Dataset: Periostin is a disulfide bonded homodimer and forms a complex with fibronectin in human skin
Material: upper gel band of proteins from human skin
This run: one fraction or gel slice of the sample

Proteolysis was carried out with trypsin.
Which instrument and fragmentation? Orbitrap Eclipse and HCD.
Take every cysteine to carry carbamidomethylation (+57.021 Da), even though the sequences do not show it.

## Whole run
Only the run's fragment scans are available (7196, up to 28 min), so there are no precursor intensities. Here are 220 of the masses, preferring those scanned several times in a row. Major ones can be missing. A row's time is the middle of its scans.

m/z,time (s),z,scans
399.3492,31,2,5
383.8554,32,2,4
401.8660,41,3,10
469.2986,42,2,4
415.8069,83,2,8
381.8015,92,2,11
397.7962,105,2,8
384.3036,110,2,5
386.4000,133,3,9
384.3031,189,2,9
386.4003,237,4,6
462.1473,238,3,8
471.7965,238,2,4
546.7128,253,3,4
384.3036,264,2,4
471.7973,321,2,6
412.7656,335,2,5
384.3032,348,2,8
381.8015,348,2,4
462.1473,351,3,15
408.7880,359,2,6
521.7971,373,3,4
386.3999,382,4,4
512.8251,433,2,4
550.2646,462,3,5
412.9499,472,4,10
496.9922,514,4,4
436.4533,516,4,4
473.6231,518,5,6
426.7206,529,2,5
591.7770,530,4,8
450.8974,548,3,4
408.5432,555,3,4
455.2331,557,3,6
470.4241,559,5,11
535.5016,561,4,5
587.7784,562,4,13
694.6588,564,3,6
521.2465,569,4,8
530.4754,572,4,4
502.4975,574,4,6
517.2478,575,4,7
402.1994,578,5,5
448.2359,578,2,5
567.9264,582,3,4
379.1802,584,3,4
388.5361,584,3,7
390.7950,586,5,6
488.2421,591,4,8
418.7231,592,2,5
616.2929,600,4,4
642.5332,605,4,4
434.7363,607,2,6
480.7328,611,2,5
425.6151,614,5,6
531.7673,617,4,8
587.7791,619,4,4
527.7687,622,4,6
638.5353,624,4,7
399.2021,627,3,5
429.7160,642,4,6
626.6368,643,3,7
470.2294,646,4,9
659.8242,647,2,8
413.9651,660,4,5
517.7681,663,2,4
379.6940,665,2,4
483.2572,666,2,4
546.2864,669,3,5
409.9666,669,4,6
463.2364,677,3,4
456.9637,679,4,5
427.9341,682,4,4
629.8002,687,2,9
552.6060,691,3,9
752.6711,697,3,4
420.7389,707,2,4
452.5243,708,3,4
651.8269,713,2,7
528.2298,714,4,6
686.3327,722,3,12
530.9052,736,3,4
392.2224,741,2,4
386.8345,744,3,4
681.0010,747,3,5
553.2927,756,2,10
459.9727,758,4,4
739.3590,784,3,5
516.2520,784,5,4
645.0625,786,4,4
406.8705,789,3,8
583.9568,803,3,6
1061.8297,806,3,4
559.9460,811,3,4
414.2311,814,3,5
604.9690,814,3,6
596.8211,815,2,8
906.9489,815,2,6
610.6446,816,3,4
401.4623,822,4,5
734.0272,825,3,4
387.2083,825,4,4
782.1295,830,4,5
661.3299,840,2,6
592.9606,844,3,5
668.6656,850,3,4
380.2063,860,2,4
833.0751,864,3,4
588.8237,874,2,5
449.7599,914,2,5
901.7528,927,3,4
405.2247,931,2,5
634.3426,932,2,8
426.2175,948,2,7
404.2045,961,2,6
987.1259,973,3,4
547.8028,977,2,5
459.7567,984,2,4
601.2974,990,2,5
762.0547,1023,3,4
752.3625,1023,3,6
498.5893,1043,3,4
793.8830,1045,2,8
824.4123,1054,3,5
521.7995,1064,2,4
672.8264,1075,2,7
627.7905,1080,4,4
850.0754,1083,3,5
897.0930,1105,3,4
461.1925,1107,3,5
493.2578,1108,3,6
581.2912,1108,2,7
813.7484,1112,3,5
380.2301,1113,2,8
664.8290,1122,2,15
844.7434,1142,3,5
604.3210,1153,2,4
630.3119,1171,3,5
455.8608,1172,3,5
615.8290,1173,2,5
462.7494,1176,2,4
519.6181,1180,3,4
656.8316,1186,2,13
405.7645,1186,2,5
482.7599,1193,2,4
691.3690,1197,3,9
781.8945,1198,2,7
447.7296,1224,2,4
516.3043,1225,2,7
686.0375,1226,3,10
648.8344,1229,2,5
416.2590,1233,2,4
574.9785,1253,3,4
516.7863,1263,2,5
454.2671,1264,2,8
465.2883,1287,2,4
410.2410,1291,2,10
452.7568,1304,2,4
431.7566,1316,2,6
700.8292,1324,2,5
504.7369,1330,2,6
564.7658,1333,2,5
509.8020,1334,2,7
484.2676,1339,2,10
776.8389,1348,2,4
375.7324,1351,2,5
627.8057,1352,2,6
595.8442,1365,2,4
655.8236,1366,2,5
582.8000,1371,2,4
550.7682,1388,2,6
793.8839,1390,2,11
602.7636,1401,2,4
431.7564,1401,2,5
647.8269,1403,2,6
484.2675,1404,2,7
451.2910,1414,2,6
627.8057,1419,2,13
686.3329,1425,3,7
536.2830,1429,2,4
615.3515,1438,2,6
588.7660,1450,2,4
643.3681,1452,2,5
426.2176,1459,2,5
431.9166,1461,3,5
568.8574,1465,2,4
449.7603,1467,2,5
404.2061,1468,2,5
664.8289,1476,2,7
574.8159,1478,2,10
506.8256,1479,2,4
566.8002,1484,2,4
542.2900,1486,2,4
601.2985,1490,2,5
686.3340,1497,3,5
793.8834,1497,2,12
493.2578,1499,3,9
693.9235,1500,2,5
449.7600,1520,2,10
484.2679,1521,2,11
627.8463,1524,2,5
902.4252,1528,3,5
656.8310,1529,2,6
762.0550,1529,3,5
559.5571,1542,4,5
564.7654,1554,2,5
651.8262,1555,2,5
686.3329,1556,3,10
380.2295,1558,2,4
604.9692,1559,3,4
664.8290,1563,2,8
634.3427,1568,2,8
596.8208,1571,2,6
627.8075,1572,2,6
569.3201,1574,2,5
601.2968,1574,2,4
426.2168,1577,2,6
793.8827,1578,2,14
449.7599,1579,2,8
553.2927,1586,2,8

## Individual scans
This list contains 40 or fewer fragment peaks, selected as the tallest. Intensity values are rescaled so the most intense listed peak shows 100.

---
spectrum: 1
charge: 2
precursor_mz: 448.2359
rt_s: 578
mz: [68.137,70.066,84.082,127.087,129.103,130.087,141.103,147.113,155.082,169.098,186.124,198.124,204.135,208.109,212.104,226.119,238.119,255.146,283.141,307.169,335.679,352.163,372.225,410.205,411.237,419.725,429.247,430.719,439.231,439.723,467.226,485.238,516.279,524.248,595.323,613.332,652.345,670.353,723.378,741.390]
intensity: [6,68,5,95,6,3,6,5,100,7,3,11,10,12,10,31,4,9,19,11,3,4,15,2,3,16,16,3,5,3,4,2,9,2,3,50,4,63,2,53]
Fragment annotation: {"147.113": "y1+ +K", "204.135": "y2+ +G", "372.225": "y4+ +PA", "429.247": "y5+ +G", "516.279": "y6+ +S", "613.332": "y7+ +P", "307.169": "y7++", "670.353": "y8+ +G", "335.679": "y8++", "741.390": "y9+ +A", "419.725": "y10++ +P", "155.082": "b2+ +GP", "226.119": "b3+ +A", "283.141": "b4+ +G", "467.226": "b6+ +PS", "524.248": "b7+ +G", "129.103": "y1-H2O+", "130.087": "y1-NH3+", "186.124": "y2-H2O+", "595.323": "y7-H2O+", "652.345": "y8-H2O+", "723.378": "y9-H2O+", "208.109": "b3-H2O+", "127.087": "a2+", "198.124": "a3+", "255.146": "a4+", "439.231": "precursor-H2O++", "439.723": "precursor-NH3++", "141.103": "int PA-CO", "169.098": "int PA", "410.205": "int PAGPS", "70.066": "Imm-P", "84.082": "Imm-K-NH3"}
Peptide: GPAGPSGPAGK
Est. probability: 99%
Other candidates: -
Source protein: Collagen alpha-2(I) chain (COL1A2, P08123)

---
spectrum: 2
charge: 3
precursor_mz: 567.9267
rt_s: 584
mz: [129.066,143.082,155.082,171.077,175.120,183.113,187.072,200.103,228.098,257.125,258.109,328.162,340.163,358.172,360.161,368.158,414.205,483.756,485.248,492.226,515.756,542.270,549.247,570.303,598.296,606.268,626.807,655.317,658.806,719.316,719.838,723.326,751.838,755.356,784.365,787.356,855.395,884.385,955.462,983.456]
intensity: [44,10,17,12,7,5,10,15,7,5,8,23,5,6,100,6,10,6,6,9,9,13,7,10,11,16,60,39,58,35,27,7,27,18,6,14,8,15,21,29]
Fragment annotation: {"175.120": "y1+ +R", "492.226": "y4+ +P[Oxidation]GM[Oxidation]", "549.247": "y5+ +G", "606.268": "y6+ +G", "719.316": "y7+ +P[Oxidation]", "360.161": "y7++", "658.806": "y13++", "723.326": "y14++ +E", "751.838": "y15++ +G", "787.356": "y16++ +A", "129.066": "b2+ +GA", "200.103": "b3+ +A", "257.125": "b4+ +G", "884.385": "b10+", "983.456": "b11+ +V", "485.248": "y5-CH4SO+", "542.270": "y6-CH4SO+", "655.317": "y7-CH4SO+", "328.162": "y7-CH4SO++", "626.807": "y13-CH4SO++", "719.838": "y15-CH4SO++", "755.356": "y16-CH4SO++", "368.158": "b5-H2O+", "955.462": "a11+", "143.082": "int AA", "171.077": "int P[Oxidation]G", "187.072": "int GE", "228.098": "int P[Oxidation]GG", "258.109": "int AGE", "598.296": "int P[Oxidation]GRDGV"}
Peptide: GAAGEP[Oxidation]GRDGVP[Oxidation]GGP[Oxidation]GM[Oxidation]R
Est. probability: 70%
Other candidates: anything else - 30%
Source protein: Collagen alpha-1(III) chain (COL3A1, P02461), if the peptide is right

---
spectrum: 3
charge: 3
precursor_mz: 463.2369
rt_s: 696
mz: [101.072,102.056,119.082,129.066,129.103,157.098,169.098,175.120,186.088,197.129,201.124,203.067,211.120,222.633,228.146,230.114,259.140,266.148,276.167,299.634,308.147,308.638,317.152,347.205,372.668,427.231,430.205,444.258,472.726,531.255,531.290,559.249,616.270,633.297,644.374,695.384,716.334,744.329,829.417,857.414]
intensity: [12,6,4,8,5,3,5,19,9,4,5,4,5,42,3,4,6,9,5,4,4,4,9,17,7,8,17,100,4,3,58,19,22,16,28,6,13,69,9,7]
Fragment annotation: {"175.120": "y1+ +R", "276.167": "y2+ +T", "347.205": "y3+ +A", "444.258": "y4+ +P", "222.633": "y4++", "531.290": "y5+ +S", "266.148": "y5++", "644.374": "y6+ +L", "228.146": "b2+ +AR", "430.205": "b4+ +SD", "559.249": "b5+ +E", "616.270": "b6+ +G", "308.638": "b6++", "744.329": "b7+ +Q", "372.668": "b7++", "857.414": "b8+ +L", "472.726": "b9++ +S", "259.140": "y2-NH3+", "427.231": "y4-NH3+", "211.120": "b2-NH3+", "299.634": "b6-H2O++", "531.255": "a5+", "716.334": "a7+", "829.417": "a8+", "169.098": "int PA", "186.088": "int GQ", "201.124": "int LS", "203.067": "int SD", "101.072": "Imm-Q", "102.056": "Imm-E"}
Peptide: ARSDEGQLSPATR
Est. probability: 99%
Other candidates: -
Source protein: Plectin (PLEC, Q15149)

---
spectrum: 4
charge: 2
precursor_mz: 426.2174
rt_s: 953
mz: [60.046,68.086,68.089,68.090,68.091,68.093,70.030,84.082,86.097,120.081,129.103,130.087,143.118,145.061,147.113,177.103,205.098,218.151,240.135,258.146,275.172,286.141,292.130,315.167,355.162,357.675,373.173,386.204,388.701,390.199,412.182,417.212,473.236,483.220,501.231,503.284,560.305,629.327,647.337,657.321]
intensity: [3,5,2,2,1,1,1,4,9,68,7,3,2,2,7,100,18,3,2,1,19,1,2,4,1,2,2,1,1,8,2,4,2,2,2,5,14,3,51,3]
Fragment annotation: {"147.113": "y1+ +K", "218.151": "y2+ +A", "275.172": "y3+ +G", "390.199": "y4+ +D", "503.284": "y5+ +L", "560.305": "y6+ +G", "647.337": "y7+ +S", "205.098": "b2+ +GF", "292.130": "b3+ +S", "129.103": "y1-H2O+", "130.087": "y1-NH3+", "258.146": "y3-NH3+", "373.173": "y4-NH3+", "629.327": "y7-H2O+", "315.167": "y7-H2O++", "388.701": "y8-H2O++", "177.103": "a2+", "417.212": "precursor-H2O++", "145.061": "int SG", "286.141": "int GLD", "60.046": "Imm-S", "84.082": "Imm-K-NH3", "86.097": "Imm-L/I", "120.081": "Imm-F"}
Peptide: GFSGLDGAK
Est. probability: 99%
Other candidates: -
Source protein: Collagen alpha-1(I) chain (COL1A1, P02452)

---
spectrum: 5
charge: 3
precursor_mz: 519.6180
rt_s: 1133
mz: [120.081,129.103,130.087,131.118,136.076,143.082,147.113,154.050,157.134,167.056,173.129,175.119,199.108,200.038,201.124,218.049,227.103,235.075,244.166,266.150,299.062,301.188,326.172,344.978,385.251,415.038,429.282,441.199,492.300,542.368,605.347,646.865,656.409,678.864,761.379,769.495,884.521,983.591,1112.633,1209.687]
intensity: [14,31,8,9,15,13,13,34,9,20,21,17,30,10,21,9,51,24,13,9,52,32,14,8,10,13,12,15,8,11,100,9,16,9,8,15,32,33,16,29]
Fragment annotation: {"147.113": "y1+ +K", "244.166": "y2+ +P", "301.188": "y3+ +G", "429.282": "y4+ +K", "542.368": "y5+ +L", "656.409": "y6+ +N", "769.495": "y7+ +L", "385.251": "y7++", "884.521": "y8+ +D", "983.591": "y9+ +V", "492.300": "y9++", "1112.633": "y10+ +E", "1209.687": "y11+ +P", "605.347": "y11++", "678.864": "y12++ +M[Oxidation]", "201.124": "b2+ +IS", "129.103": "y1-H2O+", "130.087": "y1-NH3+", "646.865": "y12-CH4SO++", "173.129": "a2+", "199.108": "int PE-CO", "227.103": "int PE", "235.075": "int SM[Oxidation]", "326.172": "int PEV", "441.199": "int PEVD"}
Peptide: ISM[Oxidation]PEVDLNLKGPK
Est. probability: 98%
Other candidates: -
Source protein: Neuroblast differentiation-associated protein AHNAK (AHNAK, Q09666)

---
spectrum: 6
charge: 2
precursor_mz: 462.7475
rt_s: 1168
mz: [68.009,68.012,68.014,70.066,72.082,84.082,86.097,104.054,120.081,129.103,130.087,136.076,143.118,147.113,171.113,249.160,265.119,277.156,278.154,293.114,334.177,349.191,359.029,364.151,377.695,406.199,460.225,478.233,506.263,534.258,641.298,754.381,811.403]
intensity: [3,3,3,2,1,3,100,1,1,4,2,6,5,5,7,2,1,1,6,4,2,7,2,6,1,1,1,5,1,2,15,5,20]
Fragment annotation: {"147.113": "y1+ +K", "278.154": "y2+ +M", "349.191": "y3+ +A", "478.233": "y4+ +E", "641.298": "y5+ +Y", "754.381": "y6+ +I", "377.695": "y6++", "811.403": "y7+ +G", "171.113": "b2+ +LG", "129.103": "y1-H2O+", "130.087": "y1-NH3+", "460.225": "y4-H2O+", "143.118": "a2+", "249.160": "int IY-CO", "265.119": "int YE-CO", "277.156": "int IY", "293.114": "int YE", "334.177": "int GIY", "364.151": "int YEA", "406.199": "int IYE", "84.082": "Imm-K-NH3", "86.097": "Imm-L/I", "104.054": "Imm-M", "136.076": "Imm-Y"}
Peptide: LGIYEAMK
Est. probability: 99%
Other candidates: -
Source protein: Desmoplakin (DSP, P15924)

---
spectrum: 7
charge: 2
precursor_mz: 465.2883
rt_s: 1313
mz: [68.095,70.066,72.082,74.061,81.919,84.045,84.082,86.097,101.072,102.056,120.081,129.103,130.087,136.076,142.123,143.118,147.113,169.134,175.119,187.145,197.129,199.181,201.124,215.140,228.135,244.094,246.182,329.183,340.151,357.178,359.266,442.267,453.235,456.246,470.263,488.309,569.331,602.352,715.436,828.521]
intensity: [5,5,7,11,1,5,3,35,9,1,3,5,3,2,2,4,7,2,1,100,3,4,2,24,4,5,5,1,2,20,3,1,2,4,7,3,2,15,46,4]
Fragment annotation: {"147.113": "y1+ +K", "246.182": "y2+ +V", "359.266": "y3+ +L", "488.309": "y4+ +E", "602.352": "y5+ +N", "715.436": "y6+ +I", "828.521": "y7+ +L", "215.140": "b2+ +TL", "442.267": "b4+ +IN", "129.103": "y1-H2O+", "130.087": "y1-NH3+", "197.129": "b2-H2O+", "74.061": "a1+", "187.145": "a2+", "228.135": "int IN", "244.094": "int NE", "357.178": "int INE", "456.246": "int NELV", "470.263": "int LINE", "72.082": "Imm-V", "84.045": "Imm-E-H2O", "84.082": "Imm-K-NH3", "86.097": "Imm-L/I", "102.056": "Imm-E"}
Peptide: TLINELVK
Est. probability: 99%
Other candidates: -
Source protein: Cytoplasmic dynein 1 heavy chain 1 (DYNC1H1, Q14204)

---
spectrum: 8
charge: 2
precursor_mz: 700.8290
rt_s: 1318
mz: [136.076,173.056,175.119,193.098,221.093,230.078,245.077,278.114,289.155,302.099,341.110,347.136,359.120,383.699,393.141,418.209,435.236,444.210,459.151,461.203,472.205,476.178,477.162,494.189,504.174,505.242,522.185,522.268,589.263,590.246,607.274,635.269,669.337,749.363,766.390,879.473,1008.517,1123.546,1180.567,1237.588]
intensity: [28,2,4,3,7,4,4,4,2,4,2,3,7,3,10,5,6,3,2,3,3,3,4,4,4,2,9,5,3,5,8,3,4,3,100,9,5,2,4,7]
Fragment annotation: {"175.119": "y1+ +R", "435.236": "y3+ +PY", "522.268": "y4+ +S", "669.337": "y5+ +F", "766.390": "y6+ +P", "383.699": "y6++", "879.473": "y7+ +I", "1008.517": "y8+ +E", "1123.546": "y9+ +D", "1180.567": "y10+ +G", "1237.588": "y11+ +G", "221.093": "b2+ +YG", "278.114": "b3+ +G", "393.141": "b4+ +D", "522.185": "b5+ +E", "635.269": "b6+ +I", "418.209": "y3-NH3+", "505.242": "y4-NH3+", "749.363": "y6-NH3+", "504.174": "b5-H2O+", "193.098": "a2+", "494.189": "a5+", "607.274": "a6+", "173.056": "int GD", "230.078": "int GGD", "245.077": "int DE", "302.099": "int GDE", "359.120": "int GGDE", "136.076": "Imm-Y"}
Peptide: YGGDEIPFSPYR
Est. probability: 99%
Other candidates: -
Source protein: Filamin-A (FLNA, P21333)

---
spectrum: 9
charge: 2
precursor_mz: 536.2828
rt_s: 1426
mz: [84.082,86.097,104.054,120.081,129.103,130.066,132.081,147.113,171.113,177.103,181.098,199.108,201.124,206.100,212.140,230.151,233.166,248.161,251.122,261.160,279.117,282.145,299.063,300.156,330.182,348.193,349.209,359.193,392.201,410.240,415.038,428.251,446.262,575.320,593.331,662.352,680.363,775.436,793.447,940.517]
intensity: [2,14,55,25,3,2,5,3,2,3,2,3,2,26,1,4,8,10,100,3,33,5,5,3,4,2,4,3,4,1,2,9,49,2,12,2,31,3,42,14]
Fragment annotation: {"147.113": "y1+ +K", "248.161": "y2+ +T", "349.209": "y3+ +T", "446.262": "y4+ +P", "593.331": "y5+ +F", "680.363": "y6+ +S", "793.447": "y7+ +L", "940.517": "y8+ +F", "279.117": "b2+ +MF", "392.201": "b3+ +L", "129.103": "y1-H2O+", "230.151": "y2-H2O+", "428.251": "y4-H2O+", "575.320": "y5-H2O+", "662.352": "y6-H2O+", "775.436": "y7-H2O+", "251.122": "a2+", "171.113": "int PT-CO", "181.098": "int PT-H2O", "199.108": "int PT", "201.124": "int LS", "233.166": "int FL-CO", "261.160": "int FL", "282.145": "int PTT-H2O", "300.156": "int PTT", "330.182": "int FLS-H2O", "348.193": "int FLS", "84.082": "Imm-K-NH3", "86.097": "Imm-L/I", "104.054": "Imm-M", "120.081": "Imm-F"}
Peptide: MFLSFPTTK
Est. probability: 99%
Other candidates: -
Source protein: Hemoglobin subunit alpha (HBA1, P69905) (or a close relative)

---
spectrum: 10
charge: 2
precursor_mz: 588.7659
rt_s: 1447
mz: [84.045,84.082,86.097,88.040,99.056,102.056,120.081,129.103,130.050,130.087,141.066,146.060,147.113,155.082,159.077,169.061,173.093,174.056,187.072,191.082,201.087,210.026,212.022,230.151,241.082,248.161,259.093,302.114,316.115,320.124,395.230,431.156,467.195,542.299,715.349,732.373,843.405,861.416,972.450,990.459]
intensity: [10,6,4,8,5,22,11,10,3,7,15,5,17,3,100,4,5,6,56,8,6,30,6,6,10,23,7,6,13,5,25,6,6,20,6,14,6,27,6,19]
Fragment annotation: {"147.113": "y1+ +K", "248.161": "y2+ +T", "395.230": "y3+ +F", "542.299": "y4+ +F", "732.373": "y5+ +W[Trp->Kynurenin]", "861.416": "y6+ +E", "990.459": "y7+ +E", "187.072": "b2+ +DA", "316.115": "b3+ +E", "129.103": "y1-H2O+", "130.087": "y1-NH3+", "230.151": "y2-H2O+", "715.349": "y5-NH3+", "843.405": "y6-H2O+", "972.450": "y7-H2O+", "169.061": "b2-H2O+", "88.040": "a1+", "159.077": "a2+", "173.093": "int AE-CO", "201.087": "int AE", "241.082": "int EE-H2O", "259.093": "int EE", "302.114": "int EW[Trp->Kynurenin]-H2O", "320.124": "int EW[Trp->Kynurenin]", "467.195": "int EW[Trp->Kynurenin]F", "84.045": "Imm-E-H2O", "84.082": "Imm-K-NH3", "102.056": "Imm-E", "120.081": "Imm-F"}
Peptide: DAEEW[Trp->Kynurenin]FFTK
Est. probability: 90%
Other candidates: -
Source protein: Keratin, type I cytoskeletal 14 (KRT14, P02533) (or a close relative)

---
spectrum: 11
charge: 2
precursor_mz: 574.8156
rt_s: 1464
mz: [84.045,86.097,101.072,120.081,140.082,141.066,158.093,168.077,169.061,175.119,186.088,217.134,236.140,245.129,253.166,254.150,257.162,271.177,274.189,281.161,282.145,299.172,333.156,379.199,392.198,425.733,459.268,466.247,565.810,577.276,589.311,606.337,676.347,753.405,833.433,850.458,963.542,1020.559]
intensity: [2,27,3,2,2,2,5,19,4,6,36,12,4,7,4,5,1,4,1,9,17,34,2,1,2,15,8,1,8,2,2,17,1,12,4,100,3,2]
Fragment annotation: {"175.119": "y1+ +R", "274.189": "y2+ +V", "459.268": "y4+ +GQ", "606.337": "y5+ +F", "753.405": "y6+ +F", "850.458": "y7+ +P", "425.733": "y7++", "963.542": "y8+ +I", "1020.559": "y9+ +G", "186.088": "b2+ +QG", "299.172": "b3+ +I", "257.162": "y2-NH3+", "589.311": "y5-NH3+", "833.433": "y7-NH3+", "168.077": "b2-H2O+", "169.061": "b2-NH3+", "281.161": "b3-H2O+", "282.145": "b3-NH3+", "379.199": "b4-NH3+", "101.072": "a1+", "158.093": "a2+", "271.177": "a3+", "565.810": "precursor-H2O++", "217.134": "int PF-CO", "245.129": "int PF", "333.156": "int FGQ", "392.198": "int PFF", "577.276": "int PFFGQ", "676.347": "int PFFGQV", "84.045": "Imm-Q-NH3", "86.097": "Imm-L/I", "120.081": "Imm-F"}
Peptide: QGIPFFGQVR
Est. probability: 99%
Other candidates: -
Source protein: Alpha-2-macroglobulin (A2M, P01023)

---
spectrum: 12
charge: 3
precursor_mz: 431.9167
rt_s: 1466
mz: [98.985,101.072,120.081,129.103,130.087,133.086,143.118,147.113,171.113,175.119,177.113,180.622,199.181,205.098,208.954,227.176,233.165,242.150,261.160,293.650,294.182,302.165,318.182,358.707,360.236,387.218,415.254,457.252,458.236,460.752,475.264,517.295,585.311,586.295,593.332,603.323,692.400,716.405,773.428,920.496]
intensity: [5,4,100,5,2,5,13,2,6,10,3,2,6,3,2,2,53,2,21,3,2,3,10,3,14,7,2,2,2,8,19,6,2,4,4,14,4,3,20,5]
Fragment annotation: {"175.119": "y1+ +R", "360.236": "y3+ +GK", "180.622": "y3++", "475.264": "y4+ +D", "603.323": "y5+ +Q", "302.165": "y5++", "716.405": "y6+ +I", "358.707": "y6++", "773.428": "y7+ +G", "387.218": "y7++", "920.496": "y8+ +F", "460.752": "y8++", "517.295": "y9++ +L", "261.160": "b2+ +FL", "457.252": "y4-H2O+", "458.236": "y4-NH3+", "585.311": "y5-H2O+", "586.295": "y5-NH3+", "293.650": "y5-NH3++", "233.165": "a2+", "143.118": "int GI-CO", "171.113": "int GI", "199.181": "int LL-CO", "205.098": "int FG", "227.176": "int LL", "242.150": "int IQ", "318.182": "int LFG", "101.072": "Imm-Q", "120.081": "Imm-F"}
Peptide: FLLFGIQDGKR
Est. probability: 99%
Other candidates: -
Source protein: Tenascin-X (TNXB, P22105)

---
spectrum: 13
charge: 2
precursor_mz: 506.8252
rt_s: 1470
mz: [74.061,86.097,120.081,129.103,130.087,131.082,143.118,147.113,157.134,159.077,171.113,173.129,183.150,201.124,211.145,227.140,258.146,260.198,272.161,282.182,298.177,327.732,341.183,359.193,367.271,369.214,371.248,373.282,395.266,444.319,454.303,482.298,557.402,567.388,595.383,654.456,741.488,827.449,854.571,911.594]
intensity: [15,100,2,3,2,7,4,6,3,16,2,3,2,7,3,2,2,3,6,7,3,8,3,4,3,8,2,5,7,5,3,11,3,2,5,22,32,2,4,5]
Fragment annotation: {"147.113": "y1+ +K", "260.198": "y2+ +I", "373.282": "y3+ +L", "444.319": "y4+ +A", "557.402": "y5+ +L", "654.456": "y6+ +P", "327.732": "y6++", "741.488": "y7+ +S", "371.248": "y7++", "854.571": "y8+ +I", "911.594": "y9+ +G", "159.077": "b2+ +TG", "272.161": "b3+ +I", "359.193": "b4+ +S", "129.103": "y1-H2O+", "130.087": "y1-NH3+", "341.183": "b4-H2O+", "74.061": "a1+", "131.082": "a2+", "143.118": "int GI-CO", "171.113": "int GI", "173.129": "int IS-CO", "183.150": "int PL-CO", "201.124": "int IS", "211.145": "int PL", "258.146": "int GIS", "282.182": "int PLA", "298.177": "int ISP", "369.214": "int SPLA", "395.266": "int PLAL", "86.097": "Imm-L/I"}
Peptide: TGISPLALIK
Est. probability: 99%
Other candidates: -
Source protein: Apolipoprotein B-100 (APOB, P04114)

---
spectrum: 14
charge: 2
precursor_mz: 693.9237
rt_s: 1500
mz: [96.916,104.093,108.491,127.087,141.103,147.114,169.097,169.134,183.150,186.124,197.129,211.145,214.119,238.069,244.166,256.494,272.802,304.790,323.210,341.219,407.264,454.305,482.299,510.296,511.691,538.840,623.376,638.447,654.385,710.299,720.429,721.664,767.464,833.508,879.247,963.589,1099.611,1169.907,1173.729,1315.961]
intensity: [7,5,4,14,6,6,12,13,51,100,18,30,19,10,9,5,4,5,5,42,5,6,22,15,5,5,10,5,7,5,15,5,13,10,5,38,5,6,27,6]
Fragment annotation: {"147.114": "y1+ +K", "244.166": "y2+ +P", "341.219": "y3+ +P", "454.305": "y4+ +L", "654.385": "y6+ +AE", "767.464": "y7+ +I", "963.589": "y9+ +PV", "482.299": "y9++", "538.840": "y10++ +L", "1173.729": "y11+ +P", "214.119": "b2+ +NV", "323.210": "y3-H2O+", "186.124": "a2+", "169.134": "int VP-CO", "183.150": "int PL-CO", "197.129": "int VP", "211.145": "int PL", "407.264": "int VPLP", "510.296": "int PVIAE", "623.376": "int PVIAEL"}
Peptide: NVPLPVIAELPPK
Est. probability: 99%
Other candidates: -
Source protein: Immunoglobulin heavy constant mu (IGHM, P01871) (or a close relative)

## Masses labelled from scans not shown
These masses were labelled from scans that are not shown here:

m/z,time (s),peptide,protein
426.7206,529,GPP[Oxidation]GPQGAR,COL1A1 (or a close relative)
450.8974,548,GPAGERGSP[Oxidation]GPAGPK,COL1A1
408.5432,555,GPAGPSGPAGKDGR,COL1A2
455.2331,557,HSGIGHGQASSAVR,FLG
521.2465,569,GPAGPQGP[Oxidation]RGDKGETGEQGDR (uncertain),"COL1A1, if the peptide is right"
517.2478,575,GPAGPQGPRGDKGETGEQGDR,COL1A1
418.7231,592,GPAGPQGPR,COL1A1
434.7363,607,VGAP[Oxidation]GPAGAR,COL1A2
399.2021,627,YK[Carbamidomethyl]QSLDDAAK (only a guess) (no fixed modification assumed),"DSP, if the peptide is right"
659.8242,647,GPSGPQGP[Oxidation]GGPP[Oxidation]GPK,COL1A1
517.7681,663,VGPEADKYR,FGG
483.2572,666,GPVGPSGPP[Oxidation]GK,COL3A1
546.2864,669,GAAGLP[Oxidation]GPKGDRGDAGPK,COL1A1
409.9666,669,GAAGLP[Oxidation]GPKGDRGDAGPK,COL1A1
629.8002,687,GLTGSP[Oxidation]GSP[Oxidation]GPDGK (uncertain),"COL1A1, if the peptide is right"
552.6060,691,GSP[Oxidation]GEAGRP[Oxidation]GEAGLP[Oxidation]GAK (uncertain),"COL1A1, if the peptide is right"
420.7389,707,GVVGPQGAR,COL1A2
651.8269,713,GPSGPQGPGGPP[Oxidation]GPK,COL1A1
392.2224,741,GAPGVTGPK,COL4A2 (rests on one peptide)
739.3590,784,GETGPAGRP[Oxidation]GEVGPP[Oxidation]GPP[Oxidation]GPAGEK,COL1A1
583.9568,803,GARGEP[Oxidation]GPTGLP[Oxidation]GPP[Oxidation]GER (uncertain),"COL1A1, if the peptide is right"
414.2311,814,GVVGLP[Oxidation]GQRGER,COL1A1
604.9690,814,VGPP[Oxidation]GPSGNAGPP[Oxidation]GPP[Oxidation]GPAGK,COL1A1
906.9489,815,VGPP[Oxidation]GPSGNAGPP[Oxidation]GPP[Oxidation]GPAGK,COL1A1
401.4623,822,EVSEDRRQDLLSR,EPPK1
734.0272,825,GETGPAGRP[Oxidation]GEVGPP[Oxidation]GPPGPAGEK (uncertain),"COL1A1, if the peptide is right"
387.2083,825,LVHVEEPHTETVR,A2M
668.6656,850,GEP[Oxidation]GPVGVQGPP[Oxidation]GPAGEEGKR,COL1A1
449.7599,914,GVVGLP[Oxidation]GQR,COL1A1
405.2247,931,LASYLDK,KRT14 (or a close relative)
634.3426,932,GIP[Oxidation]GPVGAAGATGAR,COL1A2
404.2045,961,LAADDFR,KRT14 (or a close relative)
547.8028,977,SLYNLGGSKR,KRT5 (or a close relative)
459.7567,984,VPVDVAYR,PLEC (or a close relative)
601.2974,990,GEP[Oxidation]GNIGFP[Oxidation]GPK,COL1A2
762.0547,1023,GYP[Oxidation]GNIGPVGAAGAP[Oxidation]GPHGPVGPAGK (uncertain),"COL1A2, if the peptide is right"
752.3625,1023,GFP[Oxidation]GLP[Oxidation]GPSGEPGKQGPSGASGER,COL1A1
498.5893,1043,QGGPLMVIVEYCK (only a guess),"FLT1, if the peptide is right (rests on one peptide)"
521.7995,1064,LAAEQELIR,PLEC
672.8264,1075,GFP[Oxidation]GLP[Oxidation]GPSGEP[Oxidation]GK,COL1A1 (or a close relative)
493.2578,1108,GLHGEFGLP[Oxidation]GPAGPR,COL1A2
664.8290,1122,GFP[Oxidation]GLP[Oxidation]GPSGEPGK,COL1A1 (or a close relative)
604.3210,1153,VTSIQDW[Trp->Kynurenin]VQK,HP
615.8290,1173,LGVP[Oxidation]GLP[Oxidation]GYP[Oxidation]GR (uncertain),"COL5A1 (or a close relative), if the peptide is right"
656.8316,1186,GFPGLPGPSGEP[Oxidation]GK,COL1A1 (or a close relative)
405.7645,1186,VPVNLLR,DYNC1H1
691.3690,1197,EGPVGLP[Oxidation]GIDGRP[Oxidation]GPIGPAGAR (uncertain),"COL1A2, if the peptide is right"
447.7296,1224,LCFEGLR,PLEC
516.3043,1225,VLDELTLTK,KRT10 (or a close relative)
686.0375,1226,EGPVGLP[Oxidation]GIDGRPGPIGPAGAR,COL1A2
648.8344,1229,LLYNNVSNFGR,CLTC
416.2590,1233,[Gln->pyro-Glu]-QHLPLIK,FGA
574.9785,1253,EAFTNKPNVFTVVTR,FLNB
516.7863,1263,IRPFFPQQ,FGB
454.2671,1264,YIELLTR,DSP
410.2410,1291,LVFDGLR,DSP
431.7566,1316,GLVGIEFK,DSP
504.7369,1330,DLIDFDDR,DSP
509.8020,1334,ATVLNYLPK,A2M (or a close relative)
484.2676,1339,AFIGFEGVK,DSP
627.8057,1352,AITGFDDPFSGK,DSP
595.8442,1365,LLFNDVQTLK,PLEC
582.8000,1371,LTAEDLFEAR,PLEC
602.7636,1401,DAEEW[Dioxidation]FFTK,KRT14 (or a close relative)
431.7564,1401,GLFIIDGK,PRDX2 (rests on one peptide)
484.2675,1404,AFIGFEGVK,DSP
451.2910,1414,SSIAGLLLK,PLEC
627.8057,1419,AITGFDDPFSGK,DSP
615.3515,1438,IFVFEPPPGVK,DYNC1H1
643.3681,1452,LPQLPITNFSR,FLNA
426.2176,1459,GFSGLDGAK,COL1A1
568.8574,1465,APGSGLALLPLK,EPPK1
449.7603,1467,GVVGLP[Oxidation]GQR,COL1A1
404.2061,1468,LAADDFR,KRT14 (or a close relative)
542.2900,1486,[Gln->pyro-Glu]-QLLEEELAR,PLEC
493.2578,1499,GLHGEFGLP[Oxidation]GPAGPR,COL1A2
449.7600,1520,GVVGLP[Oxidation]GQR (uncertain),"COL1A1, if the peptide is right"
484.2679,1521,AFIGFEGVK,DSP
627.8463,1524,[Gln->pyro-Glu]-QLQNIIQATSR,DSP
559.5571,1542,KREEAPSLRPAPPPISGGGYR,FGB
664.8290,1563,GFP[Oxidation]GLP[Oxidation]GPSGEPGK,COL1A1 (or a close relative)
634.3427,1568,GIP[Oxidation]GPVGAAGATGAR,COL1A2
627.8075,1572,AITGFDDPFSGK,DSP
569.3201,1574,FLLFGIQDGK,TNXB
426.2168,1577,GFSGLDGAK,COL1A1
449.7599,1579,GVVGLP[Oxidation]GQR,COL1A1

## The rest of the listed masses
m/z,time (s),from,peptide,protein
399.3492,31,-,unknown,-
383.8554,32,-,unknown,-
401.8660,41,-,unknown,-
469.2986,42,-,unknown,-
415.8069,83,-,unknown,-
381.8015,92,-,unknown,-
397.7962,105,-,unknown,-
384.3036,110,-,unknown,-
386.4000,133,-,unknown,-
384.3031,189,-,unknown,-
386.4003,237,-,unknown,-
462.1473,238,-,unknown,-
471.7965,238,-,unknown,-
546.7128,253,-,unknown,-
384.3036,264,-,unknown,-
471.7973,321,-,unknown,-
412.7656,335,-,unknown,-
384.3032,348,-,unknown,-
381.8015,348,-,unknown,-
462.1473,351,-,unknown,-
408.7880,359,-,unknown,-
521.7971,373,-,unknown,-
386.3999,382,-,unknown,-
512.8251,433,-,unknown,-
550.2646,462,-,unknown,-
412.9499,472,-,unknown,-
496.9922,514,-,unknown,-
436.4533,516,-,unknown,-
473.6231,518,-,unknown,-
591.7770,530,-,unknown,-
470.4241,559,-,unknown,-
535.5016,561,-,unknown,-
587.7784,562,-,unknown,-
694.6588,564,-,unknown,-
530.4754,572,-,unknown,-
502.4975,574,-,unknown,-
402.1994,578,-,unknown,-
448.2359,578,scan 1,GPAGPSGPAGK,COL1A2
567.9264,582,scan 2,GAAGEP[Oxidation]GRDGVP[Oxidation]GGP[Oxidation]GM[Oxidation]R (uncertain),"COL3A1, if the peptide is right"
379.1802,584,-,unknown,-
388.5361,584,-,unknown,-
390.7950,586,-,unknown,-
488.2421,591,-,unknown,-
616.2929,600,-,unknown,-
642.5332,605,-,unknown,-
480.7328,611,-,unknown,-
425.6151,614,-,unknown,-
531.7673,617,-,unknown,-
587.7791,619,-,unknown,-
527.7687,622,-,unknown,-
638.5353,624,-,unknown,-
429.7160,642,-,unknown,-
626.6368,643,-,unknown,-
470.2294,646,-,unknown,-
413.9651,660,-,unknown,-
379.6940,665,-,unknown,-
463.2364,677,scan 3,ARSDEGQLSPATR,PLEC
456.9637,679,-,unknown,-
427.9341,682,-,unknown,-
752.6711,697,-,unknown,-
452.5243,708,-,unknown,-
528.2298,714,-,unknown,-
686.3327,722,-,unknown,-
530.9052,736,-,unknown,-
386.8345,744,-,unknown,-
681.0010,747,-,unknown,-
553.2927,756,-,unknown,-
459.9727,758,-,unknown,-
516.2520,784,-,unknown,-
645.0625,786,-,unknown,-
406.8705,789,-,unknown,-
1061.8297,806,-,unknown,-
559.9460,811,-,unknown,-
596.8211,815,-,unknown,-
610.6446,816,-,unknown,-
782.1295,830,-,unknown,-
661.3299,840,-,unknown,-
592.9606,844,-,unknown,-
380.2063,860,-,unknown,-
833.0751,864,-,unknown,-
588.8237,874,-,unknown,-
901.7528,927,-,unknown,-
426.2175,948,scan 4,GFSGLDGAK,COL1A1
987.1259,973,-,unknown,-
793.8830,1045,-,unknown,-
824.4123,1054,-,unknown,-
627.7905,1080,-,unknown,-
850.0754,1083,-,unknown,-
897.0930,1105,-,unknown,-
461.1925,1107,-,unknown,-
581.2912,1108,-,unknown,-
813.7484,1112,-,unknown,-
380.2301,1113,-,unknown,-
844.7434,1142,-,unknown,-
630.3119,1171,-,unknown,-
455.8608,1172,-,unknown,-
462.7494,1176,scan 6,LGIYEAMK,DSP
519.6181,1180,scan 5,ISM[Oxidation]PEVDLNLKGPK,AHNAK
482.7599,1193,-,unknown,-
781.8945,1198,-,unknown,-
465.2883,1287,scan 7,TLINELVK,DYNC1H1
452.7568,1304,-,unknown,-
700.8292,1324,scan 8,YGGDEIPFSPYR,FLNA
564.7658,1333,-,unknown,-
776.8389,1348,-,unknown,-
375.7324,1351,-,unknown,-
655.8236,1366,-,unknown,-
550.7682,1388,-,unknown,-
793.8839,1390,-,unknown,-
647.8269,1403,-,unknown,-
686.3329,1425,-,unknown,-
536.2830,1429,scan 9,MFLSFPTTK,HBA1 (or a close relative)
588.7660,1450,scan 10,DAEEW[Trp->Kynurenin]FFTK,KRT14 (or a close relative)
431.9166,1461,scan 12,FLLFGIQDGKR,TNXB
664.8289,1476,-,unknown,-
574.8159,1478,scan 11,QGIPFFGQVR,A2M
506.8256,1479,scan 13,TGISPLALIK,APOB
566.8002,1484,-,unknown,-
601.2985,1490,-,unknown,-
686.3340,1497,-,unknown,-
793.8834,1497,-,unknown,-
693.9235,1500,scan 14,NVPLPVIAELPPK,IGHM (or a close relative)
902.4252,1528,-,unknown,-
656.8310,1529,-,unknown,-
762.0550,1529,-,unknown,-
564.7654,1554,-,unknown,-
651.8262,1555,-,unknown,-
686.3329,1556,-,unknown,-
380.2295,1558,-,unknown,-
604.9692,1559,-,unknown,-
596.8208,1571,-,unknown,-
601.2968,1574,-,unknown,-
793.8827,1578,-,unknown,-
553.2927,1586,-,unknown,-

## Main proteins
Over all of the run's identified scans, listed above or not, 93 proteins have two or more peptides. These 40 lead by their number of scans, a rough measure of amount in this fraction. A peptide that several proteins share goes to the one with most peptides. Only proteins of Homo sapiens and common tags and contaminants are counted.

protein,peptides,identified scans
"Desmoplakin (DSP, P15924)",197,463
"Collagen alpha-1(I) chain (COL1A1, P02452)",65,453
"Plectin (PLEC, Q15149)",191,316
"Collagen alpha-2(I) chain (COL1A2, P08123)",48,202
"Filamin-A (FLNA, P21333)",94,200
"Trypsin (P00761, Sus scrofa), a common contaminant",3,128
"Epiplakin (EPPK1, P58107)",60,105
"Keratin, type II cytoskeletal 6A (KRT6A, P02538)",41,102
"Filamin-B (FLNB, O75369)",64,97
"Keratin, type I cytoskeletal 14 (KRT14, P02533)",31,97
"Filaggrin (FLG, P20930)",45,94
"Alpha-2-macroglobulin (A2M, P01023)",33,91
"Apolipoprotein B-100 (APOB, P04114)",54,90
"Neuroblast differentiation-associated protein AHNAK (AHNAK, Q09666)",64,78
"Collagen alpha-1(III) chain (COL3A1, P02461)",29,77
"Cytoplasmic dynein 1 heavy chain 1 (DYNC1H1, Q14204)",48,65
"Tenascin-X (TNXB, P22105)",43,58
"Fibrinogen alpha chain (FGA, P02671)",25,54
"Keratin, type II cytoskeletal 1 (KRT1, P04264)",23,54
"Keratin, type I cytoskeletal 10 (KRT10, P13645)",20,48
"DNA-dependent protein kinase catalytic subunit (PRKDC, P78527)",36,47
"Fibrinogen gamma chain (FGG, P02679)",14,34
"Plakophilin-1 (PKP1, Q13835)",20,31
"Spectrin alpha chain, non-erythrocytic 1 (SPTAN1, Q13813)",21,27
"Hemoglobin subunit beta (HBB, P68871)",9,26
"Albumin (ALB, P02768)",13,25
"Collagen alpha-2(V) chain (COL5A2, P05997)",12,25
"Keratin, type II cytoskeletal 5 (KRT5, P13647)",17,24
"Fibronectin (FN1, P02751)",16,23
"Fibrinogen beta chain (FGB, P02675)",13,23
"Keratin, type I cytoskeletal 16 (KRT16, P08779)",13,22
"Filamin-C (FLNC, Q14315)",19,20
"Junction plakoglobin (JUP, P14923)",14,19
"Hemoglobin subunit alpha (HBA1, P69905)",6,19
"Collagen alpha-3(VI) chain (COL6A3, P12111)",14,18
"Desmoglein-1 (DSG1, Q02413)",13,18
"Basement membrane-specific heparan sulfate proteoglycan core protein (HSPG2, P98160)",15,16
"Myosin-9 (MYH9, P35579)",13,16
"Collagen alpha-1(V) chain (COL5A1, P20908)",4,16
"Prolow-density lipoprotein receptor-related protein 1 (LRP1, Q07954)",8,13